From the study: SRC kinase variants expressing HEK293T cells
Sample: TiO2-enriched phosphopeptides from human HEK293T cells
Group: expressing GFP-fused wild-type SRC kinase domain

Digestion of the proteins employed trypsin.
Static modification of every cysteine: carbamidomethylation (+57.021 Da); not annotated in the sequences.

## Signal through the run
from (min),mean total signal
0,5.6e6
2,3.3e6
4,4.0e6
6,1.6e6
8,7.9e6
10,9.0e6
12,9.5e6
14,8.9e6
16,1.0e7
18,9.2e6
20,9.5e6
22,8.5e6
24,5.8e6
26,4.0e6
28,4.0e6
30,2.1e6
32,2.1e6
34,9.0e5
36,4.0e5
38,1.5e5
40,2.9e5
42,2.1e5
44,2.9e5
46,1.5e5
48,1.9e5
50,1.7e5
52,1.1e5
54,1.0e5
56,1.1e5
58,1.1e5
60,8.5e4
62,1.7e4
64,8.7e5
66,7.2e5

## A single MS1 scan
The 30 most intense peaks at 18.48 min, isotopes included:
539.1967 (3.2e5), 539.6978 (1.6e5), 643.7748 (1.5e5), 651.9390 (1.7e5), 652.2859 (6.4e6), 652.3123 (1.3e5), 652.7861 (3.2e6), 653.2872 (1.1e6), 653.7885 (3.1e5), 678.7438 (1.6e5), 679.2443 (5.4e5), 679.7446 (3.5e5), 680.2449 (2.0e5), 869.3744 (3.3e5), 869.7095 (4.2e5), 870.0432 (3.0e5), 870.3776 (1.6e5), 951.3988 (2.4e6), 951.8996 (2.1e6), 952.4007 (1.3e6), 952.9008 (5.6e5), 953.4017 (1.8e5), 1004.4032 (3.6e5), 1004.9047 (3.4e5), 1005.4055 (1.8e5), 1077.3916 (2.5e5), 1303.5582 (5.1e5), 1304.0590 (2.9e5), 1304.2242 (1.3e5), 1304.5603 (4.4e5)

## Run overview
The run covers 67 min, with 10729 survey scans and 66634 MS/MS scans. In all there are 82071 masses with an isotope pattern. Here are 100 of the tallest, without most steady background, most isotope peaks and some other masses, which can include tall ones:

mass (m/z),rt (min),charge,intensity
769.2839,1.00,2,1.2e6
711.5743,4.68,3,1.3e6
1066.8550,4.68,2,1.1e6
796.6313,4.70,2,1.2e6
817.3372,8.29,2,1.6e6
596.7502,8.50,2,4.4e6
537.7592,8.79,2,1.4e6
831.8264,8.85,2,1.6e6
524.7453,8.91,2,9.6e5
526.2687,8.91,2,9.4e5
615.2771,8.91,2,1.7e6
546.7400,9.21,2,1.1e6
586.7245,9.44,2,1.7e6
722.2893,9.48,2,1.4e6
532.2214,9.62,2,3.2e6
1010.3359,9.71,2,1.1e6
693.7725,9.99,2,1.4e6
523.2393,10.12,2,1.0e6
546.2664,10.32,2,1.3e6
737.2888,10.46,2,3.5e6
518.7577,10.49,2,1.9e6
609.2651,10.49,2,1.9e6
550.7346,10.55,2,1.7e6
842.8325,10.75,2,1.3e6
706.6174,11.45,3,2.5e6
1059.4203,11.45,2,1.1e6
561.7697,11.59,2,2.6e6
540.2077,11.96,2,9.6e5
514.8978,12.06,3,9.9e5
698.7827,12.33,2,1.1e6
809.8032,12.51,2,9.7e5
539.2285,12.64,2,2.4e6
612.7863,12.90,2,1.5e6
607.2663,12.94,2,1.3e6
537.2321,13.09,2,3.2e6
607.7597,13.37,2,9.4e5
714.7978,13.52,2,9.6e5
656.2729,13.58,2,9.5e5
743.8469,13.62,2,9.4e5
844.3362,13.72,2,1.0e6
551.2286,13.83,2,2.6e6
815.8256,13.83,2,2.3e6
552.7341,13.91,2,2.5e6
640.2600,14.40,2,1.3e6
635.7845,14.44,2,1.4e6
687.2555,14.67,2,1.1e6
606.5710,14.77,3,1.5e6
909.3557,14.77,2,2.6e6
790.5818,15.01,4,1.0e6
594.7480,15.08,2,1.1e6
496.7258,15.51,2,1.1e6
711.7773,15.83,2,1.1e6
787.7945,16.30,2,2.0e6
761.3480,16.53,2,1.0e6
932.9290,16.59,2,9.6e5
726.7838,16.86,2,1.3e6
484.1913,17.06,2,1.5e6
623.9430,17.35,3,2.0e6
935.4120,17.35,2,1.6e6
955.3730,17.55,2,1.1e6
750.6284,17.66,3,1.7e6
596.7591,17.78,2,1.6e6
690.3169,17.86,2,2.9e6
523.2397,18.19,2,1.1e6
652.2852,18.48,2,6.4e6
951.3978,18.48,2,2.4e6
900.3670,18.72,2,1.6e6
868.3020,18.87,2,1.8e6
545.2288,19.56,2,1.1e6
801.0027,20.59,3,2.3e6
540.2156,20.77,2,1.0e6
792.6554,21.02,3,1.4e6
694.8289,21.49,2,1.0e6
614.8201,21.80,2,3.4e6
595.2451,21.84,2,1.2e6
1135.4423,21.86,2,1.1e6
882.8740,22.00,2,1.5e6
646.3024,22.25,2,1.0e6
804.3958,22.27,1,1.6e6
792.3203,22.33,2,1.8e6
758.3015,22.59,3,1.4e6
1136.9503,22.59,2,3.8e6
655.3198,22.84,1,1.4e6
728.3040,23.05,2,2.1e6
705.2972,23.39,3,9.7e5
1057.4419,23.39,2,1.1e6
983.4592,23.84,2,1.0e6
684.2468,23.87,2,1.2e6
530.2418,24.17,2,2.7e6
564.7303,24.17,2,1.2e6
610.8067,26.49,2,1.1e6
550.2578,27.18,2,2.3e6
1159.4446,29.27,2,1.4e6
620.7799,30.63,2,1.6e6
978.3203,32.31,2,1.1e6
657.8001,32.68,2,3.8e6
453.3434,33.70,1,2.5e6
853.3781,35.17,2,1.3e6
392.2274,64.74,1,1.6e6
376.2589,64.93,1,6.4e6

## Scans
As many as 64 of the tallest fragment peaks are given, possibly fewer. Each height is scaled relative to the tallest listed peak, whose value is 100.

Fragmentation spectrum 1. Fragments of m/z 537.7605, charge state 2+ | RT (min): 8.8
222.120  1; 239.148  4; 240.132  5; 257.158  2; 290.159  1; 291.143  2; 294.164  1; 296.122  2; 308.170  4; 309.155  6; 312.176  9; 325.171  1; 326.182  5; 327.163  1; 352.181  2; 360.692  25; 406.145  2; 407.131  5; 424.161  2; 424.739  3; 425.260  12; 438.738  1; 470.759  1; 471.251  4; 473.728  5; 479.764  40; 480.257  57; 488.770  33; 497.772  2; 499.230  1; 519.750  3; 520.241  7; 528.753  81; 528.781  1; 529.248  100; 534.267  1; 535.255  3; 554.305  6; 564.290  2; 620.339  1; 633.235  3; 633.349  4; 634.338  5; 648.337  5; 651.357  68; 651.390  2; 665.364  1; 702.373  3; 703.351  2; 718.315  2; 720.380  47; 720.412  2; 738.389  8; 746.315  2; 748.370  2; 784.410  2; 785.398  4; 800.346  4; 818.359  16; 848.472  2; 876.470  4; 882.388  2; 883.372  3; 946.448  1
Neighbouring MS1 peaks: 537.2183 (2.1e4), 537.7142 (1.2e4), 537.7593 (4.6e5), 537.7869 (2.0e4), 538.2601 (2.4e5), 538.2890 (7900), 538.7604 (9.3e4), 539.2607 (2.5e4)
Explained peaks:
mz,ion
312.18,y2 +HR
425.26,y3 +I
554.31,y4 +E
651.36,y5 +P
326.18,y5^2
818.36,y6 +S[+79.9663]
946.45,y7 +K
473.73,y7^2
257.16,b2 +QK
424.16,b3 +S[+79.9663]
294.16,y2-H2O
633.35,y5-H2O
634.34,y5-NH3
720.38,y6-H3PO4
800.35,y6-H2O
360.69,y6-H3PO4^2
848.47,y7-H3PO4
424.74,y7-H3PO4^2
239.15,b2-H2O
240.13,b2-NH3
406.15,b3-H2O
407.13,b3-NH3
633.24,b5-NH3
665.36,b6-H3PO4
746.32,b6-NH3
882.39,b7-H2O
883.37,b7-NH3
488.77,prec-H3PO4^2
528.75,prec-H2O^2
529.25,prec-NH3^2
Ranked matches: {"QKS[+79.9663]PEIHR": "99%"}
Source protein: Bcl-2-associated transcription factor 1 (BCLAF1, Q9NYF8)

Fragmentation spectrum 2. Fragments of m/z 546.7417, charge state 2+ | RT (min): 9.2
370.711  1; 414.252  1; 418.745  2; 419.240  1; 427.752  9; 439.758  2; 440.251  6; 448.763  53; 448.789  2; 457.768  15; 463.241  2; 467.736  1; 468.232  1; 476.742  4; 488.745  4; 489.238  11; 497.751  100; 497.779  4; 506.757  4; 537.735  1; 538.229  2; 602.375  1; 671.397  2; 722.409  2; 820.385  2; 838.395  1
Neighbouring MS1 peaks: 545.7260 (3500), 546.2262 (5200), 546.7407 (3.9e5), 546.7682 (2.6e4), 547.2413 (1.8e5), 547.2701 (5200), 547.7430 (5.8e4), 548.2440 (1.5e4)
Explained peaks:
mz,ion
602.38,y5
463.24,y7^2 +RS[+79.9663]
671.40,y6-H3PO4
414.25,y7-H3PO4^2
820.39,b7-H3PO4
497.75,prec-H3PO4^2
537.74,prec-H2O^2
538.23,prec-NH3^2
Ranked matches: {"S[+79.9663]RS[+79.9663]ASLRR": "80%", "S[+79.9663]RSAS[+79.9663]LRR": "15%"}
Positional isomers that this scan does not fully resolve.
Source protein: Serine/arginine-rich splicing factor 7 (SRSF7, Q16629)

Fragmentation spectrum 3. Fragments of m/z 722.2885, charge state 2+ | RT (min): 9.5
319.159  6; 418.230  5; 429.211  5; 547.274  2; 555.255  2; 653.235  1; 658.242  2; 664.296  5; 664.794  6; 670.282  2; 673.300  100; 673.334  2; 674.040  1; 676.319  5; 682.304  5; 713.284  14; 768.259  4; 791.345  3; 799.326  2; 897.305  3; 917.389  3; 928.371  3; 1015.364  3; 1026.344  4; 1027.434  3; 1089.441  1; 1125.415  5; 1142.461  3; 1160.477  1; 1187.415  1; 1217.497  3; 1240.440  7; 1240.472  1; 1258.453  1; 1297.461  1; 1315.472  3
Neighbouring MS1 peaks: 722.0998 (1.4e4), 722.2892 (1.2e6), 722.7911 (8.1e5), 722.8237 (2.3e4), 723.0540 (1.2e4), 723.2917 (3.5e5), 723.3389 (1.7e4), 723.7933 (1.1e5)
Explained peaks:
mz,ion
319.16,y3 +DGK
418.23,y4 +V
547.27,y5 +E
676.32,y6 +E
791.35,y7 +D
1015.36,y9 +GS[+79.9663]
1187.42,y11 +GD
1258.45,y12 +A
1315.47,y13 +G
658.24,y13^2
429.21,b5
653.24,b7 +GS[+79.9663]
768.26,b8 +D
897.31,b9 +E
1026.34,b10 +E
1125.42,b11 +V
1240.44,b12 +D
1297.46,b13 +G
917.39,y9-H3PO4
1089.44,y11-H3PO4
1160.48,y12-H3PO4
1217.50,y13-H3PO4
555.26,b7-H3PO4
670.28,b8-H3PO4
799.33,b9-H3PO4
928.37,b10-H3PO4
1027.43,b11-H3PO4
1142.46,b12-H3PO4
673.30,prec-H3PO4^2
713.28,prec-H2O^2
Ranked matches: {"KGAGDGS[+79.9663]DEEVDGK": "99%"}
Source protein: Myosin-9 (MYH9, P35579)

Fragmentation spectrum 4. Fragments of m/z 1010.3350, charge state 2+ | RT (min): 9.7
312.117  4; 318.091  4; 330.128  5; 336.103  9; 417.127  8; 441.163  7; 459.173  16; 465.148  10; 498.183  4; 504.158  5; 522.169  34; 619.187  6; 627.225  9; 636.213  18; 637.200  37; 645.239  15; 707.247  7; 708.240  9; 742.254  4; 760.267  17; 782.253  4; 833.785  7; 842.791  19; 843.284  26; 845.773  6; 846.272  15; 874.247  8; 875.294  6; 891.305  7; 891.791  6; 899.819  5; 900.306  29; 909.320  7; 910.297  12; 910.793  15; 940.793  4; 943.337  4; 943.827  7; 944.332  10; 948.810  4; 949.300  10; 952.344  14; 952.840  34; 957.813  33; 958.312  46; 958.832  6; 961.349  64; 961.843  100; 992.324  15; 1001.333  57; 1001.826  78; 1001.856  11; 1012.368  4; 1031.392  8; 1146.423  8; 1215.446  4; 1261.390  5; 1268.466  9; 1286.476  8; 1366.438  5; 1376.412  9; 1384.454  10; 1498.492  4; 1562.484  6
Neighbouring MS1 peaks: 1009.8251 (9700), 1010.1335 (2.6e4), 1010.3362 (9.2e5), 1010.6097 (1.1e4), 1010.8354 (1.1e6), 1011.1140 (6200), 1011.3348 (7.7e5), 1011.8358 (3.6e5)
Explained peaks:
mz,ion
336.10,y3 +DDS
465.15,y4 +E
522.17,y5 +G
636.21,y6 +N
707.25,y7 +A
874.25,y8 +S[+79.9663]
845.77,y15^2
910.30,y16^2 +E
330.13,b3 +EAE
459.17,b4 +E
645.24,b6 +GE
760.27,b7 +D
875.29,b8 +D
1031.39,b9 +R
1146.42,b10 +D
1384.45,b12 +S[+79.9663]A
1498.49,b13 +N
842.79,b15^2 +GE
900.31,b16^2 +D
957.81,b17^2 +D
318.09,y3-H2O
504.16,y5-H2O
619.19,y6-NH3
891.31,y9-H3PO4
312.12,b3-H2O
441.16,b4-H2O
498.18,b5-H2O
627.23,b6-H2O
742.25,b7-H2O
1215.45,b11-H3PO4
1286.48,b12-H3PO4
1366.44,b12-H2O
833.79,b15-H2O^2
891.79,b16-NH3^2
948.81,b17-H2O^2
949.30,b17-NH3^2
961.35,prec-H3PO4^2
1001.33,prec-H2O^2
1001.83,prec-NH3^2
417.13,int. GEDD
910.79,y16^2 M+1
958.31,b17^2 M+1
961.84,prec-H3PO4^2 M+1
Ranked matches: {"EAEEGEDDRDS[+79.9663]ANGEDDS": "99%"}
Source protein: Heterogeneous nuclear ribonucleoproteins C1/C2 (HNRNPC, P07910)

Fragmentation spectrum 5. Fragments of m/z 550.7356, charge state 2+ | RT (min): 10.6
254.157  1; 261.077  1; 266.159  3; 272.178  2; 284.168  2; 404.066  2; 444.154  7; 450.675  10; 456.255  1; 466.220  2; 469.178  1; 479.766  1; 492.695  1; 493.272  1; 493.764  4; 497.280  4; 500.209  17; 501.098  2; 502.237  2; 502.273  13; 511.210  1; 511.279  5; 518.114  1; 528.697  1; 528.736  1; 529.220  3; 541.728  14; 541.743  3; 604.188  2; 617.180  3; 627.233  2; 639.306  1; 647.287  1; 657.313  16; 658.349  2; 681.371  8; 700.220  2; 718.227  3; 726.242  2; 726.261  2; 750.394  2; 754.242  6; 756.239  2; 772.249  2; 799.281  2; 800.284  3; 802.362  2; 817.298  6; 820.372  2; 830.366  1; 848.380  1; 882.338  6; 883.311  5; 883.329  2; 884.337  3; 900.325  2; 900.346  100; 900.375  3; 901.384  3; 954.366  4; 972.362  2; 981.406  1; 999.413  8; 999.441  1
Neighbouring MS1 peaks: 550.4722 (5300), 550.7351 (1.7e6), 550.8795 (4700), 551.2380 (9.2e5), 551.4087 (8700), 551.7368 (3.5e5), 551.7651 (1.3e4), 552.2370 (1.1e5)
Explained peaks:
mz,ion
284.17,y2 +HK
497.28,y4 +NV
657.31,y5 +C
900.35,y6 +Y[+79.9663]
450.68,y6^2
999.41,y7 +V
500.21,y7^2
444.15,b3 +TVY[+79.9663]
604.19,b4 +C
718.23,b5 +N
817.30,b6 +V
954.37,b7 +H
883.31,y6-NH3
700.22,b5-H2O
799.28,b6-H2O
541.73,prec-H2O^2
404.07,int. Y[+79.9663]C
511.21,int. CNVH
518.11,int. Y[+79.9663]CN
617.18,int. VY[+79.9663]CN
Ranked matches: {"TVY[+79.9663]CNVHK": "99%"}
Source protein: Transcription intermediary factor 1-beta (TRIM28, Q13263)

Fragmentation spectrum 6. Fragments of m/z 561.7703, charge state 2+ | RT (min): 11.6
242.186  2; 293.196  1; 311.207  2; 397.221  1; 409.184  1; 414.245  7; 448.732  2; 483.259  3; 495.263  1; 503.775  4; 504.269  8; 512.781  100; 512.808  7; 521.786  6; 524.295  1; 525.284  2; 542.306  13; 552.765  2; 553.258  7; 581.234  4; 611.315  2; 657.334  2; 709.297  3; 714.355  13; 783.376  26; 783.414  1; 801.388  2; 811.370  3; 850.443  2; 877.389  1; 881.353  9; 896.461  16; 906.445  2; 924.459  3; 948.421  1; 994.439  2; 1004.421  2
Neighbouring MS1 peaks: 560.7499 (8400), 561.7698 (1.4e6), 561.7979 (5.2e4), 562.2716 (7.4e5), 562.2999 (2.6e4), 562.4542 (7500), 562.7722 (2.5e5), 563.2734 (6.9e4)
Explained peaks:
mz,ion
414.25,y4
542.31,y5 +Q
657.33,y6 +D
714.36,y7 +G
881.35,y8 +S[+79.9663]
994.44,y9 +L
242.19,b2 +KL
409.18,b3 +S[+79.9663]
581.23,b5 +GD
709.30,b6 +Q
877.39,b8 +PA
948.42,b9 +A
397.22,y4-NH3
525.28,y5-NH3
783.38,y8-H3PO4
896.46,y9-H3PO4
448.73,y9-H3PO4^2
311.21,b3-H3PO4
483.26,b5-H3PO4
611.32,b6-H3PO4
850.44,b9-H3PO4
512.78,prec-H3PO4^2
552.77,prec-H2O^2
553.26,prec-NH3^2
Ranked matches: {"KLS[+79.9663]GDQPAAR": "99%"}
Source protein: Treacle protein (TCOF1, Q13428)

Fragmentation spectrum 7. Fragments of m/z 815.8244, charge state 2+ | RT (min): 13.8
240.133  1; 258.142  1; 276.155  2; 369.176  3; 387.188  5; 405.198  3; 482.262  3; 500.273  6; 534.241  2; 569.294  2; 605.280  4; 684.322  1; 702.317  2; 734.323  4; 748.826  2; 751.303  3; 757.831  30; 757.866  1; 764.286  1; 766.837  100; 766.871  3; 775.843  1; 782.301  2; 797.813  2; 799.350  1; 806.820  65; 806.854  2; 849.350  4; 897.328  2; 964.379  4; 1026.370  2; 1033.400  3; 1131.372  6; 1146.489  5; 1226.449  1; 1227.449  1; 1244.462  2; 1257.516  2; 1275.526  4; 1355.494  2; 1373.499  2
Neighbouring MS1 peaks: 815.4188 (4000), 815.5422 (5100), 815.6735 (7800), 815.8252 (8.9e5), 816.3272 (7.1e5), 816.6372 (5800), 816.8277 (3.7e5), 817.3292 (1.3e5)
Explained peaks:
mz,ion
276.16,y2 +EK
405.20,y3 +E
534.24,y4 +E
605.28,y5 +A
734.32,y6 +E
849.35,y7 +D
964.38,y8 +D
1131.37,y9 +S[+79.9663]
1244.46,y10 +I
1373.50,y11 +E
751.30,y12^2 +K
258.14,b2 +EK
387.19,b3 +E
500.27,b4 +I
782.30,b6 +S[+79.9663]D
897.33,b7 +D
1026.37,b8 +E
1226.45,b10 +AE
1355.49,b11 +E
1033.40,y9-H3PO4
1146.49,y10-H3PO4
1275.53,y11-H3PO4
702.32,y12-H3PO4^2
240.13,b2-H2O
369.18,b3-H2O
482.26,b4-H2O
569.29,b5-H3PO4
684.32,b6-H3PO4
764.29,b6-H2O
799.35,b7-H3PO4
1257.52,b11-H3PO4
766.84,prec-H3PO4^2
806.82,prec-H2O^2
1227.45,b10 M+1
Ranked matches: {"EKEIS[+79.9663]DDEAEEEK": "99%"}
Source protein: Heat shock protein HSP 90-beta (HSP90AB1, P08238)

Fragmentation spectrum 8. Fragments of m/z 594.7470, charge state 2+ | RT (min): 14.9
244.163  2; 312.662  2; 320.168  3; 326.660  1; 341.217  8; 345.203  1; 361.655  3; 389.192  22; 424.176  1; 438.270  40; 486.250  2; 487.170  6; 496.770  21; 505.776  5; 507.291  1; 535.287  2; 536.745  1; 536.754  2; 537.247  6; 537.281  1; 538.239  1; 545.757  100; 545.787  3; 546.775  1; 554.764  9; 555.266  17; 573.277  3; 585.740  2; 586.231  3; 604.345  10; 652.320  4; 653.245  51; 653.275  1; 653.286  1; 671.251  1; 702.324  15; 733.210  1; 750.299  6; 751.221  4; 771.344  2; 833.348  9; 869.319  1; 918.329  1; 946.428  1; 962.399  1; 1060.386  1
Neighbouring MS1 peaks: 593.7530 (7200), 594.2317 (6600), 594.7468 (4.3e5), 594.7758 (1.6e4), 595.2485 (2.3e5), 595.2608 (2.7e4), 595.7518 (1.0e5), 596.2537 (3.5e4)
Explained peaks:
mz,ion
244.16,y2 +PK
341.22,y3 +P
438.27,y4 +P
702.32,y6 +PS[+79.9663]
869.32,y7 +S[+79.9663]
320.17,b2 +RY
487.17,b3 +S[+79.9663]
751.22,b5 +PS[+79.9663]
507.29,y5-H3PO4
604.35,y6-H3PO4
771.34,y7-H3PO4
389.19,b3-H3PO4
486.25,b4-H3PO4
653.25,b5-H3PO4
733.21,b5-H2O
750.30,b6-H3PO4
424.18,b7-H3PO4^2
545.76,prec-H3PO4^2
585.74,prec-H2O^2
586.23,prec-NH3^2
Ranked matches: {"RYS[+79.9663]PS[+79.9663]PPPK": "99%"}
Source protein: Serine/arginine repetitive matrix protein 1 (SRRM1, Q8IYB3)

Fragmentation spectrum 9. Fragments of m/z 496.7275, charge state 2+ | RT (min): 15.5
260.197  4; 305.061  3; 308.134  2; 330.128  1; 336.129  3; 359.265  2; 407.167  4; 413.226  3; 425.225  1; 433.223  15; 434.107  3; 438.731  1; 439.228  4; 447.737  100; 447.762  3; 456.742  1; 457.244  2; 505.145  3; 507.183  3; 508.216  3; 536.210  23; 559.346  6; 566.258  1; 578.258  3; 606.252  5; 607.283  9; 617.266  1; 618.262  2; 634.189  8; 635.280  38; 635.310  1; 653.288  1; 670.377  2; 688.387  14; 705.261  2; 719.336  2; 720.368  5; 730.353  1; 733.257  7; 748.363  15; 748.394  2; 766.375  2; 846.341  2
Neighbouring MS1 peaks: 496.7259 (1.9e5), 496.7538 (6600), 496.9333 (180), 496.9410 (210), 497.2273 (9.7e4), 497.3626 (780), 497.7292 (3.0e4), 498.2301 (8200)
Explained peaks:
mz,ion
260.20,y2 +LK
359.27,y3 +V
559.35,y5 +AE
688.39,y6 +E
413.23,y7^2 +H
305.06,b2 +S[+79.9663]H
434.11,b3 +E
505.15,b4 +A
634.19,b5 +E
733.26,b6 +V
846.34,b7 +L
670.38,y6-H2O
336.13,b3-H3PO4
407.17,b4-H3PO4
536.21,b5-H3PO4
635.28,b6-H3PO4
748.36,b7-H3PO4
705.26,a6
447.74,prec-H3PO4^2
330.13,int. EAE
Ranked matches: {"S[+79.9663]HEAEVLK": "99%"}
Source protein: Stathmin (STMN1, P16949)

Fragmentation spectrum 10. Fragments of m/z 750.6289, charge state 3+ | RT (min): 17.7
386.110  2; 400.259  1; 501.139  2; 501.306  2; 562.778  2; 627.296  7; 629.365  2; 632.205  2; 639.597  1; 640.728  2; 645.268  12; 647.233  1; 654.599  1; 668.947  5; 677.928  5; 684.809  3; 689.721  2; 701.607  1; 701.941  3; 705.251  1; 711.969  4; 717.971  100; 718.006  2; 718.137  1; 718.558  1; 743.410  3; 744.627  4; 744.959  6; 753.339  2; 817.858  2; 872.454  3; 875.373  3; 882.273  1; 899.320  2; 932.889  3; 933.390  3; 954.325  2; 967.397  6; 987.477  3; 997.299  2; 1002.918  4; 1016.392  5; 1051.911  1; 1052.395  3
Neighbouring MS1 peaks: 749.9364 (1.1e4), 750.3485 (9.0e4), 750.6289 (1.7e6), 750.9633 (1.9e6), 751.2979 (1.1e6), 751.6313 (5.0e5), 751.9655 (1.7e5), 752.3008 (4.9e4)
Explained peaks:
mz,ion
400.26,y4
501.31,y5 +T
629.37,y7 +GA
743.41,y8 +N
872.45,y9 +E
987.48,y10 +D
562.78,y11^2 +H
627.30,y12^2 +E
684.81,y13^2 +D
753.34,y14^2 +H
817.86,y15^2 +E
875.37,y16^2 +D
932.89,y17^2 +D
1016.39,y18^2 +S[+79.9663]
677.93,y18^3
1051.91,y19^2 +A
701.61,y19^3
386.11,b3 +FAS[+79.9663]
501.14,b4 +D
882.27,b7 +DEH
997.30,b8 +D
632.21,b10^2 +EH
689.72,b11^2 +D
954.33,b17^2
1052.40,b19^2 +PV
967.40,y18-H3PO4^2
1002.92,y19-H3PO4^2
647.23,b6-H3PO4
899.32,b8-H3PO4
640.73,b11-H3PO4^2
705.25,b12-H3PO4^2
717.97,prec-H3PO4^3
744.63,prec-H2O^3
744.96,prec-NH3^3
933.39,y17^2 M+1
Ranked matches: {"FAS[+79.9663]DDEHDEHDENGATGPVK": "99%"}
Source protein: Lupus La protein (SSB, P05455)

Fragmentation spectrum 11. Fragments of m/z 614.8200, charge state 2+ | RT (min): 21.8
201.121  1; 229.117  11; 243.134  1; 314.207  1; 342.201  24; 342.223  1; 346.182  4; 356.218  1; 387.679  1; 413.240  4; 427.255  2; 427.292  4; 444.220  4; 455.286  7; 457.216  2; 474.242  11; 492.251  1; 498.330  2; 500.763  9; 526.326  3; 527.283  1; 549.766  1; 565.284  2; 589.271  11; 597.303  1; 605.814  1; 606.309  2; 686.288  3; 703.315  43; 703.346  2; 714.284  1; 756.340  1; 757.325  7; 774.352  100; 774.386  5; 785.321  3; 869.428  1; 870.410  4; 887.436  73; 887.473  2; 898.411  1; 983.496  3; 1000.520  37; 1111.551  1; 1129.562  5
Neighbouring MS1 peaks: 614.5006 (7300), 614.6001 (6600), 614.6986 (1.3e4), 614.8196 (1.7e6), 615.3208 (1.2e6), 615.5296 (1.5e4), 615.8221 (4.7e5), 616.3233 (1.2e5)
Explained peaks:
mz,ion
346.18,y3 +GNR
474.24,y4 +Q
589.27,y5 +D
703.32,y6 +N
774.35,y7 +A
387.68,y7^2
887.44,y8 +I
444.22,y8^2
1000.52,y9 +I
500.76,y9^2
1129.56,y10 +E
565.28,y10^2
229.12,b2 +VE
342.20,b3 +I
455.29,b4 +I
526.33,b5 +A
457.22,y4-NH3
686.29,y6-NH3
756.34,y7-H2O
757.33,y7-NH3
869.43,y8-H2O
870.41,y8-NH3
983.50,y9-NH3
492.25,y9-NH3^2
1111.55,y10-H2O
201.12,a2
314.21,a3
427.29,a4
498.33,a5
605.81,prec-H2O^2
606.31,prec-NH3^2
243.13,int. EI
356.22,int. EII
427.26,int. EIIA
Ranked matches: {"VEIIANDQGNR": "75%", "VEILANDQGNR": "25%"}
Leucine and isoleucine cannot be told apart here.
Source protein: Heat shock cognate 71 kDa protein (HSPA8, P11142) (or a close relative)

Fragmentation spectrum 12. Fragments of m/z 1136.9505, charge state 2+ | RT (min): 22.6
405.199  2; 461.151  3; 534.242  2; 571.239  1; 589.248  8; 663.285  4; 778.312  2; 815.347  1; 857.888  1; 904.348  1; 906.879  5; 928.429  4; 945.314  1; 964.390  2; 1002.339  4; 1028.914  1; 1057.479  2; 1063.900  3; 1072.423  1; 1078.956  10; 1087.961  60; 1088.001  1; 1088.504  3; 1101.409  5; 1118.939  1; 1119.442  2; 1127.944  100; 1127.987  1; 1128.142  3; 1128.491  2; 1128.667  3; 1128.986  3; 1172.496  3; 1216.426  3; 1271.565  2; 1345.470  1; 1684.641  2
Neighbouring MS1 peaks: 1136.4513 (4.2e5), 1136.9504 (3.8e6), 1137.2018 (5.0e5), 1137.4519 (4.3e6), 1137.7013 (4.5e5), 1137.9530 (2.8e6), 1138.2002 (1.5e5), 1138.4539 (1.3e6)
Explained peaks:
mz,ion
405.20,y3 +EEK
534.24,y4 +E
663.29,y5 +E
778.31,y6 +D
945.31,y7 +S[+79.9663]
1002.34,y8 +G
1101.41,y9 +V
1216.43,y10 +D
1345.47,y11 +E
1684.64,y14 +PEI
906.88,y15^2 +K
964.39,y16^2 +D
1028.91,y17^2 +E
1072.42,y18^2 +S
461.15,b4
589.25,b5 +K
815.35,b7 +PE
928.43,b8 +I
1057.48,b9 +E
1172.50,b10 +D
1271.57,b11 +V
1063.90,b18^2
904.35,y8-H3PO4
857.89,y15-H3PO4^2
571.24,b5-H2O
1087.96,prec-H3PO4^2
1127.94,prec-H2O^2
Ranked matches: {"ESEDKPEIEDVGS[+79.9663]DEEEEK": "99%"}
Source protein: Heat shock protein HSP 90-alpha (HSP90AA1, P07900)

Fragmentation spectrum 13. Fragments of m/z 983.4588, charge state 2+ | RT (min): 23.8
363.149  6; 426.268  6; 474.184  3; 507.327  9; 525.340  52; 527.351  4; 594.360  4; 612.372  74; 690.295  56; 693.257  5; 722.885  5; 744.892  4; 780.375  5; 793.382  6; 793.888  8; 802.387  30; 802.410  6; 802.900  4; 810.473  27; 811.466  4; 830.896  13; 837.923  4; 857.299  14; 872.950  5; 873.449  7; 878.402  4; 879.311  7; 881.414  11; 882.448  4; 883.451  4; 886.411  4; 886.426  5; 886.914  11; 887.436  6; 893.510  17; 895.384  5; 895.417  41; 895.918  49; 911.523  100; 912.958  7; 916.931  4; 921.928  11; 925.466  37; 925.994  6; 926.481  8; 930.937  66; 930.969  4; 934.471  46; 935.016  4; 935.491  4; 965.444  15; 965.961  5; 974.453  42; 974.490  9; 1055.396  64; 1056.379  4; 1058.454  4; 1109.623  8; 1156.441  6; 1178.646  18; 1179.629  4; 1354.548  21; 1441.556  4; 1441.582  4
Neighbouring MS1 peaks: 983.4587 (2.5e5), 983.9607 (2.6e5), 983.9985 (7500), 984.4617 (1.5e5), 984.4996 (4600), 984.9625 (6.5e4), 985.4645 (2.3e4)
Explained peaks:
mz,ion
363.15,y4
690.30,y7 +PTE
857.30,y8 +S[+79.9663]
1055.40,y10 +PT
1156.44,y11 +T
1354.55,y13 +PT
1441.58,y14 +S
426.27,b4
525.34,b5 +V
612.37,b6 +S
810.47,b8 +PT
911.52,b9 +T
1109.62,b11 +PT
802.39,b15^2
830.90,b16^2 +G
895.42,b17^2 +E
930.94,b18^2 +A
474.18,y5-H2O
1058.45,y11-H3PO4
507.33,b5-H2O
594.36,b6-H2O
893.51,b9-H2O
1178.65,b12-H3PO4
793.38,b15-H2O^2
886.41,b17-H2O^2
886.91,b17-NH3^2
921.93,b18-H2O^2
934.47,prec-H3PO4^2
974.45,prec-H2O^2
793.89,b15-H2O^2 M+1
895.92,b17^2 M+1
Ranked matches: {"KPVTVSPTTPTS[+79.9663]PTEGEAS": "99%"}
Source protein: Cytoplasmic dynein 1 light intermediate chain 1 (DYNC1LI1, Q9Y6G9)

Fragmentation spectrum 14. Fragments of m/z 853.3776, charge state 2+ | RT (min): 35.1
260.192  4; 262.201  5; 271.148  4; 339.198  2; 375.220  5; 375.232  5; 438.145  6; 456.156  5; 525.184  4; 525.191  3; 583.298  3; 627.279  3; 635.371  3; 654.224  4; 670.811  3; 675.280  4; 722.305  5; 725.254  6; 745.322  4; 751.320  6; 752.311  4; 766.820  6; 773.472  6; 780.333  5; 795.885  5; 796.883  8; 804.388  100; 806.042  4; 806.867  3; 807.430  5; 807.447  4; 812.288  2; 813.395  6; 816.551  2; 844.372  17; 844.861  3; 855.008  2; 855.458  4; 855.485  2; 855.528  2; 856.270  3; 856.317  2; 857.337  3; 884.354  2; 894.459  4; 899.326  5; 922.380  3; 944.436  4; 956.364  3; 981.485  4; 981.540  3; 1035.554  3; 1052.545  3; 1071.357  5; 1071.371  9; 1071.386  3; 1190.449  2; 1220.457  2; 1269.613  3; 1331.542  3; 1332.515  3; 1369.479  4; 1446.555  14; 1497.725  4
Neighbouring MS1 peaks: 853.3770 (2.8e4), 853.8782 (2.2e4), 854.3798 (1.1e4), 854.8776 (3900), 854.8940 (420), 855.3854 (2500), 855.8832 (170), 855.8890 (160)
Explained peaks:
mz,ion
260.19,y2 +LK
375.22,y3 +D
635.37,y5 +FL
807.43,y7 +GD
894.46,y8 +S
981.49,y9 +S
1052.55,y10 +A
271.15,b2 +RN
438.15,b3 +S[+79.9663]
525.18,b4 +S
654.22,b5 +E
725.25,b6 +A
812.29,b7 +S
899.33,b8 +S
956.36,b9 +G
1071.37,b10 +D
1331.54,b12 +FL
1446.56,b13 +D
780.33,b14^2 +L
766.82,y14-NH3^2
627.28,b6-H3PO4
804.39,prec-H3PO4^2
844.37,prec-H2O^2
844.86,prec-NH3^2
Ranked matches: {"RNS[+79.9663]SEASSGDFLDLK": "65%", "RNSS[+79.9663]EASSGDFLDLK": "30%"}
Positional isomers that this scan does not fully resolve.
Source protein: Jupiter microtubule associated homolog 1 (JPT1, Q9UK76)

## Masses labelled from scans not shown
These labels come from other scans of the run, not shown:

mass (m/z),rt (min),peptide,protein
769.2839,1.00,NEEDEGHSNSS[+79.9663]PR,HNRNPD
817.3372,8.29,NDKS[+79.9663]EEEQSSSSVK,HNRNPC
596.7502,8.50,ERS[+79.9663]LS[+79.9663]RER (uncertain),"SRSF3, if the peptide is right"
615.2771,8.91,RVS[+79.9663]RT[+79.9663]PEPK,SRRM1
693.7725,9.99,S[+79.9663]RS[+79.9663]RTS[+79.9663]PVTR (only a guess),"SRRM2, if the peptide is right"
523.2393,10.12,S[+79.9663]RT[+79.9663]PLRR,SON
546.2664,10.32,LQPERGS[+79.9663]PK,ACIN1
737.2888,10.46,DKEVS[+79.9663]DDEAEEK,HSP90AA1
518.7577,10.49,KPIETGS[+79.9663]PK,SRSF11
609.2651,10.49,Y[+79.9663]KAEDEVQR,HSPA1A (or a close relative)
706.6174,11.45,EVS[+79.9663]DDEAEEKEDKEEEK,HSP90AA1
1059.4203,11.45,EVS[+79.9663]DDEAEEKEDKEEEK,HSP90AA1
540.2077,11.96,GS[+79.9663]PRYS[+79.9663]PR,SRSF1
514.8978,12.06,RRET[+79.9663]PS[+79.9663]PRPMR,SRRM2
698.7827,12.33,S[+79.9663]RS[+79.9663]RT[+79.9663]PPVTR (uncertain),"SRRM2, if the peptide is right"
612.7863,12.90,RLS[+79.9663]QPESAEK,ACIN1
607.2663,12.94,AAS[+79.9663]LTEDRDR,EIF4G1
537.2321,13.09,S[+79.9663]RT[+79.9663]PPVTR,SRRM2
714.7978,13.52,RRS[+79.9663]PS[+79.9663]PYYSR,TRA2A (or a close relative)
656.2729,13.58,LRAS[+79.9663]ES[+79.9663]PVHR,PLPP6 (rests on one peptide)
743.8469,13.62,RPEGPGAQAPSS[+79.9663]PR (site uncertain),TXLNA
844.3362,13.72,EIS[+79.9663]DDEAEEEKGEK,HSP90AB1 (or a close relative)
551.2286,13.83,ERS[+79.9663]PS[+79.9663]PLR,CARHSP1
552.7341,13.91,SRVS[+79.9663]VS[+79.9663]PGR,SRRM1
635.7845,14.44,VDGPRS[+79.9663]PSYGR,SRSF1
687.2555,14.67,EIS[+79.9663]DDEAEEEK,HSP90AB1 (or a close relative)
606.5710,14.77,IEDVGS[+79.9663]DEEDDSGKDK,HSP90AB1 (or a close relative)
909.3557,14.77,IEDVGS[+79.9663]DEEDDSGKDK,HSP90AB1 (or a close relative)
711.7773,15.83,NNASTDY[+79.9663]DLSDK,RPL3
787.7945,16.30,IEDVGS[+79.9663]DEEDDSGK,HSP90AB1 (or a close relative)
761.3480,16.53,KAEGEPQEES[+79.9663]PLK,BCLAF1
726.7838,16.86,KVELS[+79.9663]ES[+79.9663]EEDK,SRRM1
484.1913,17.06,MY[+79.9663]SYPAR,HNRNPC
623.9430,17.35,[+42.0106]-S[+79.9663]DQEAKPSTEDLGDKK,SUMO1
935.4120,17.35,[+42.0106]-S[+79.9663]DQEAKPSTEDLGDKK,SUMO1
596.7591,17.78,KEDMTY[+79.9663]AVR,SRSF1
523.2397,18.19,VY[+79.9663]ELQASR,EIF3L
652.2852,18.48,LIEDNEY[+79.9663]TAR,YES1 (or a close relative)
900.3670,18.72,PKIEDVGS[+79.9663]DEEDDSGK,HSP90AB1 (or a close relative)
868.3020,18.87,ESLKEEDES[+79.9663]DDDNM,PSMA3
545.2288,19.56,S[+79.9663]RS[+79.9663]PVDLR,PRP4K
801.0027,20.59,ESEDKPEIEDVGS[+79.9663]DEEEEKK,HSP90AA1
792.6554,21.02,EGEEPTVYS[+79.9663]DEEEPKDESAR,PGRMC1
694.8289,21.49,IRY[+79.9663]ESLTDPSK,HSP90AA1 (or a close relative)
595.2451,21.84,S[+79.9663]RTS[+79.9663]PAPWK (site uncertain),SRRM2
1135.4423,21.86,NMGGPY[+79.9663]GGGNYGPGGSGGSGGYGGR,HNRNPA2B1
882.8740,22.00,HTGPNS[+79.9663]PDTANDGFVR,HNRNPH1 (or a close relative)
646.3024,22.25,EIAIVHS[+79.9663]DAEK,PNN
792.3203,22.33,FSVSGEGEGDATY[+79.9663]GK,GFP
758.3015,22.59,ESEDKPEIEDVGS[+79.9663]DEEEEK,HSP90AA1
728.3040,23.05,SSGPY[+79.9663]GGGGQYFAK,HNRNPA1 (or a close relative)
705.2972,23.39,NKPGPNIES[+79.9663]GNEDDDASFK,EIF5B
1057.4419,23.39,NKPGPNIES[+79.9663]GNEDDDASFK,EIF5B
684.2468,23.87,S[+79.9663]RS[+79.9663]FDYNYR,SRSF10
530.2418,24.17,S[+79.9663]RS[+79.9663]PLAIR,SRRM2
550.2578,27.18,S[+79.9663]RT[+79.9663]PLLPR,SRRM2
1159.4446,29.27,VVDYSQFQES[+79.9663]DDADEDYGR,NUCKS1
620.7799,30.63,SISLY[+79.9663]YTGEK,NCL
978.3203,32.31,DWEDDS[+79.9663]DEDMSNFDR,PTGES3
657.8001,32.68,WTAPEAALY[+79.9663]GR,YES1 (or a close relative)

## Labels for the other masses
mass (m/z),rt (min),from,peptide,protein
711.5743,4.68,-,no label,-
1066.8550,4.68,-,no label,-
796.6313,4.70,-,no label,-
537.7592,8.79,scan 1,QKS[+79.9663]PEIHR,BCLAF1
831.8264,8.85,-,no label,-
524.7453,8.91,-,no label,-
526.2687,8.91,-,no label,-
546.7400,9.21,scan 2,S[+79.9663]RS[+79.9663]ASLRR (site uncertain),SRSF7
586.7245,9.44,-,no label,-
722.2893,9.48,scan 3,KGAGDGS[+79.9663]DEEVDGK,MYH9
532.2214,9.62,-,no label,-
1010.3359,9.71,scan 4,EAEEGEDDRDS[+79.9663]ANGEDDS,HNRNPC
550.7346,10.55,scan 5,TVY[+79.9663]CNVHK,TRIM28
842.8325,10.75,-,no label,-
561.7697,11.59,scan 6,KLS[+79.9663]GDQPAAR,TCOF1
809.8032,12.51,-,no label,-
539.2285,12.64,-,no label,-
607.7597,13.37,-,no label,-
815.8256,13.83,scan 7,EKEIS[+79.9663]DDEAEEEK,HSP90AB1
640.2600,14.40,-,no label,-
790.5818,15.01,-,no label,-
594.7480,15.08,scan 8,RYS[+79.9663]PS[+79.9663]PPPK,SRRM1
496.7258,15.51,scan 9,S[+79.9663]HEAEVLK,STMN1
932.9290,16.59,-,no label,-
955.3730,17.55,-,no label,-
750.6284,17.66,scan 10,FAS[+79.9663]DDEHDEHDENGATGPVK,SSB
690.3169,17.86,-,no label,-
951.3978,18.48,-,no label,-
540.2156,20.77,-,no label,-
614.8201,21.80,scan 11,VEIIANDQGNR (I or L uncertain),HSPA8 (or a close relative)
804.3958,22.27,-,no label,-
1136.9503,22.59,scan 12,ESEDKPEIEDVGS[+79.9663]DEEEEK,HSP90AA1
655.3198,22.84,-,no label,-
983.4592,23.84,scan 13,KPVTVSPTTPTS[+79.9663]PTEGEAS,DYNC1LI1
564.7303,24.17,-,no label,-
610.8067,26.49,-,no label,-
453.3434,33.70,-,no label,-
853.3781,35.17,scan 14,RNS[+79.9663]SEASSGDFLDLK (site uncertain),JPT1
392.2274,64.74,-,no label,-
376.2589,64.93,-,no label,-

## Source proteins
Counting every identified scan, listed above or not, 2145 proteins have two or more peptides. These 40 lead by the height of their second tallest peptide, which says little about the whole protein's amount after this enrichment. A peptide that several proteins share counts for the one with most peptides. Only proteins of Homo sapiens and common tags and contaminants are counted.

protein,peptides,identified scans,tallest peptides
"Tyrosine-protein kinase Yes (YES1, P07947) (or a close relative)",7,42,6.4e6 3.8e6 1.2e5
"Heat shock protein HSP 90-alpha (HSP90AA1, P07900)",56,207,3.8e6 3.5e6 2.5e6
"Serine/arginine repetitive matrix protein 2 (SRRM2, Q9UQ35)",112,497,3.2e6 2.7e6 2.3e6
"Heat shock protein HSP 90-beta (HSP90AB1, P08238)",28,137,2.6e6 2.3e6 2.0e6
"Serine/arginine repetitive matrix protein 1 (SRRM1, Q8IYB3)",53,265,2.5e6 1.7e6 1.3e6
"Calnexin (CANX, P27824)",11,127,2.1e6 1.5e6 6.4e5
"Heterogeneous nuclear ribonucleoproteins C1/C2 (HNRNPC, P07910)",16,92,1.6e6 1.5e6 1.1e6
"Bcl-2-associated transcription factor 1 (BCLAF1, Q9NYF8)",34,100,1.6e6 1.4e6 1.0e6
"Serine/arginine-rich splicing factor 1 (SRSF1, Q07955)",14,55,1.6e6 1.4e6 9.6e5
"Apoptotic chromatin condensation inducer in the nucleus (ACIN1, Q9UKV3)",19,54,1.5e6 1.3e6 6.1e5
"DNA replication licensing factor MCM2 (MCM2, P49736)",12,49,1.1e6 8.5e5 5.0e5
"Serine/arginine-rich splicing factor 6 (SRSF6, Q13247)",9,36,8.3e5 7.8e5 1.4e5
"Nuclear ubiquitous casein and cyclin-dependent kinase substrate 1 (NUCKS1, Q9H1E3)",21,147,1.4e6 7.2e5 4.2e5
"CD2 antigen cytoplasmic tail-binding protein 2 (CD2BP2, O95400)",5,24,7.8e5 6.8e5 0
"Splicing factor, proline- and glutamine-rich (SFPQ, P23246)",14,83,7.8e5 6.7e5 3.8e5
"Heterogeneous nuclear ribonucleoprotein D0 (HNRNPD, Q14103)",9,57,1.2e6 6.7e5 2.1e4
"Serine/threonine-protein kinase PRP4 homolog (PRP4K, Q13523)",16,33,1.1e6 6.6e5 4.3e5
"Treacle protein (TCOF1, Q13428)",18,53,2.6e6 6.3e5 2.6e5
"Heterogeneous nuclear ribonucleoprotein A1 (HNRNPA1, P09651)",10,67,2.1e6 5.9e5 4.2e5
"Zinc finger Ran-binding domain-containing protein 2 (ZRANB2, O95218)",11,38,5.9e5 5.9e5 3.0e5
"Transformer-2 protein homolog alpha (TRA2A, Q13595)",13,35,9.6e5 5.8e5 4.1e5
"Heat shock cognate 71 kDa protein (HSPA8, P11142)",13,42,3.4e6 5.7e5 1.6e4
"ATP-binding cassette sub-family F member 1 (ABCF1, Q8NE71)",18,41,5.7e5 5.5e5 9.7e4
"Nucleolar RNA helicase 2 (DDX21, Q9NR30)",13,40,8.8e5 5.5e5 3.5e5
"Pinin (PNN, Q9H307)",11,26,1.0e6 5.4e5 3.7e5
"Serine/arginine-rich splicing factor 7 (SRSF7, Q16629)",8,21,1.1e6 5.2e5 1.4e5
"HIRA-interacting protein 3 (HIRIP3, Q9BW71)",14,55,5.3e5 5.0e5 1.5e5
"Elongation factor 1-delta (EEF1D, P29692)",14,54,9.3e5 4.9e5 2.0e4
"Protein LYRIC (MTDH, Q86UE4)",8,28,7.5e5 4.8e5 2.0e5
"Heterogeneous nuclear ribonucleoprotein K (HNRNPK, P61978)",10,46,7.7e5 4.5e5 3.2e5
"Zinc finger CCCH domain-containing protein 13 (ZC3H13, Q5T200)",29,60,6.5e5 4.4e5 8.3e4
"Histone H4 (H4C1, P62805)",4,21,5.0e5 4.3e5 5.2e4
"Serine/arginine-rich splicing factor 9 (SRSF9, Q13242)",15,46,6.5e5 4.2e5 2.7e5
"Green fluorescent protein (GFP, P42212, Aequorea victoria)",11,73,1.8e6 3.9e5 3.0e5
"Myosin-9 (MYH9, P35579)",17,42,1.4e6 3.5e5 5.8e4
"Serine/arginine-rich splicing factor 11 (SRSF11, Q05519)",7,25,1.9e6 3.3e5 3.2e5
"5'-3' exoribonuclease 2 (XRN2, Q9H0D6)",5,22,6.1e5 3.3e5 2.5e5
"Myristoylated alanine-rich C-kinase substrate (MARCKS, P29966)",9,59,5.9e5 3.2e5 6.6e4
"Protein SON (SON, P18583)",20,48,1.0e6 3.2e5 1.8e5
"Transcription intermediary factor 1-beta (TRIM28, Q13263)",12,34,1.7e6 3.2e5 1.3e5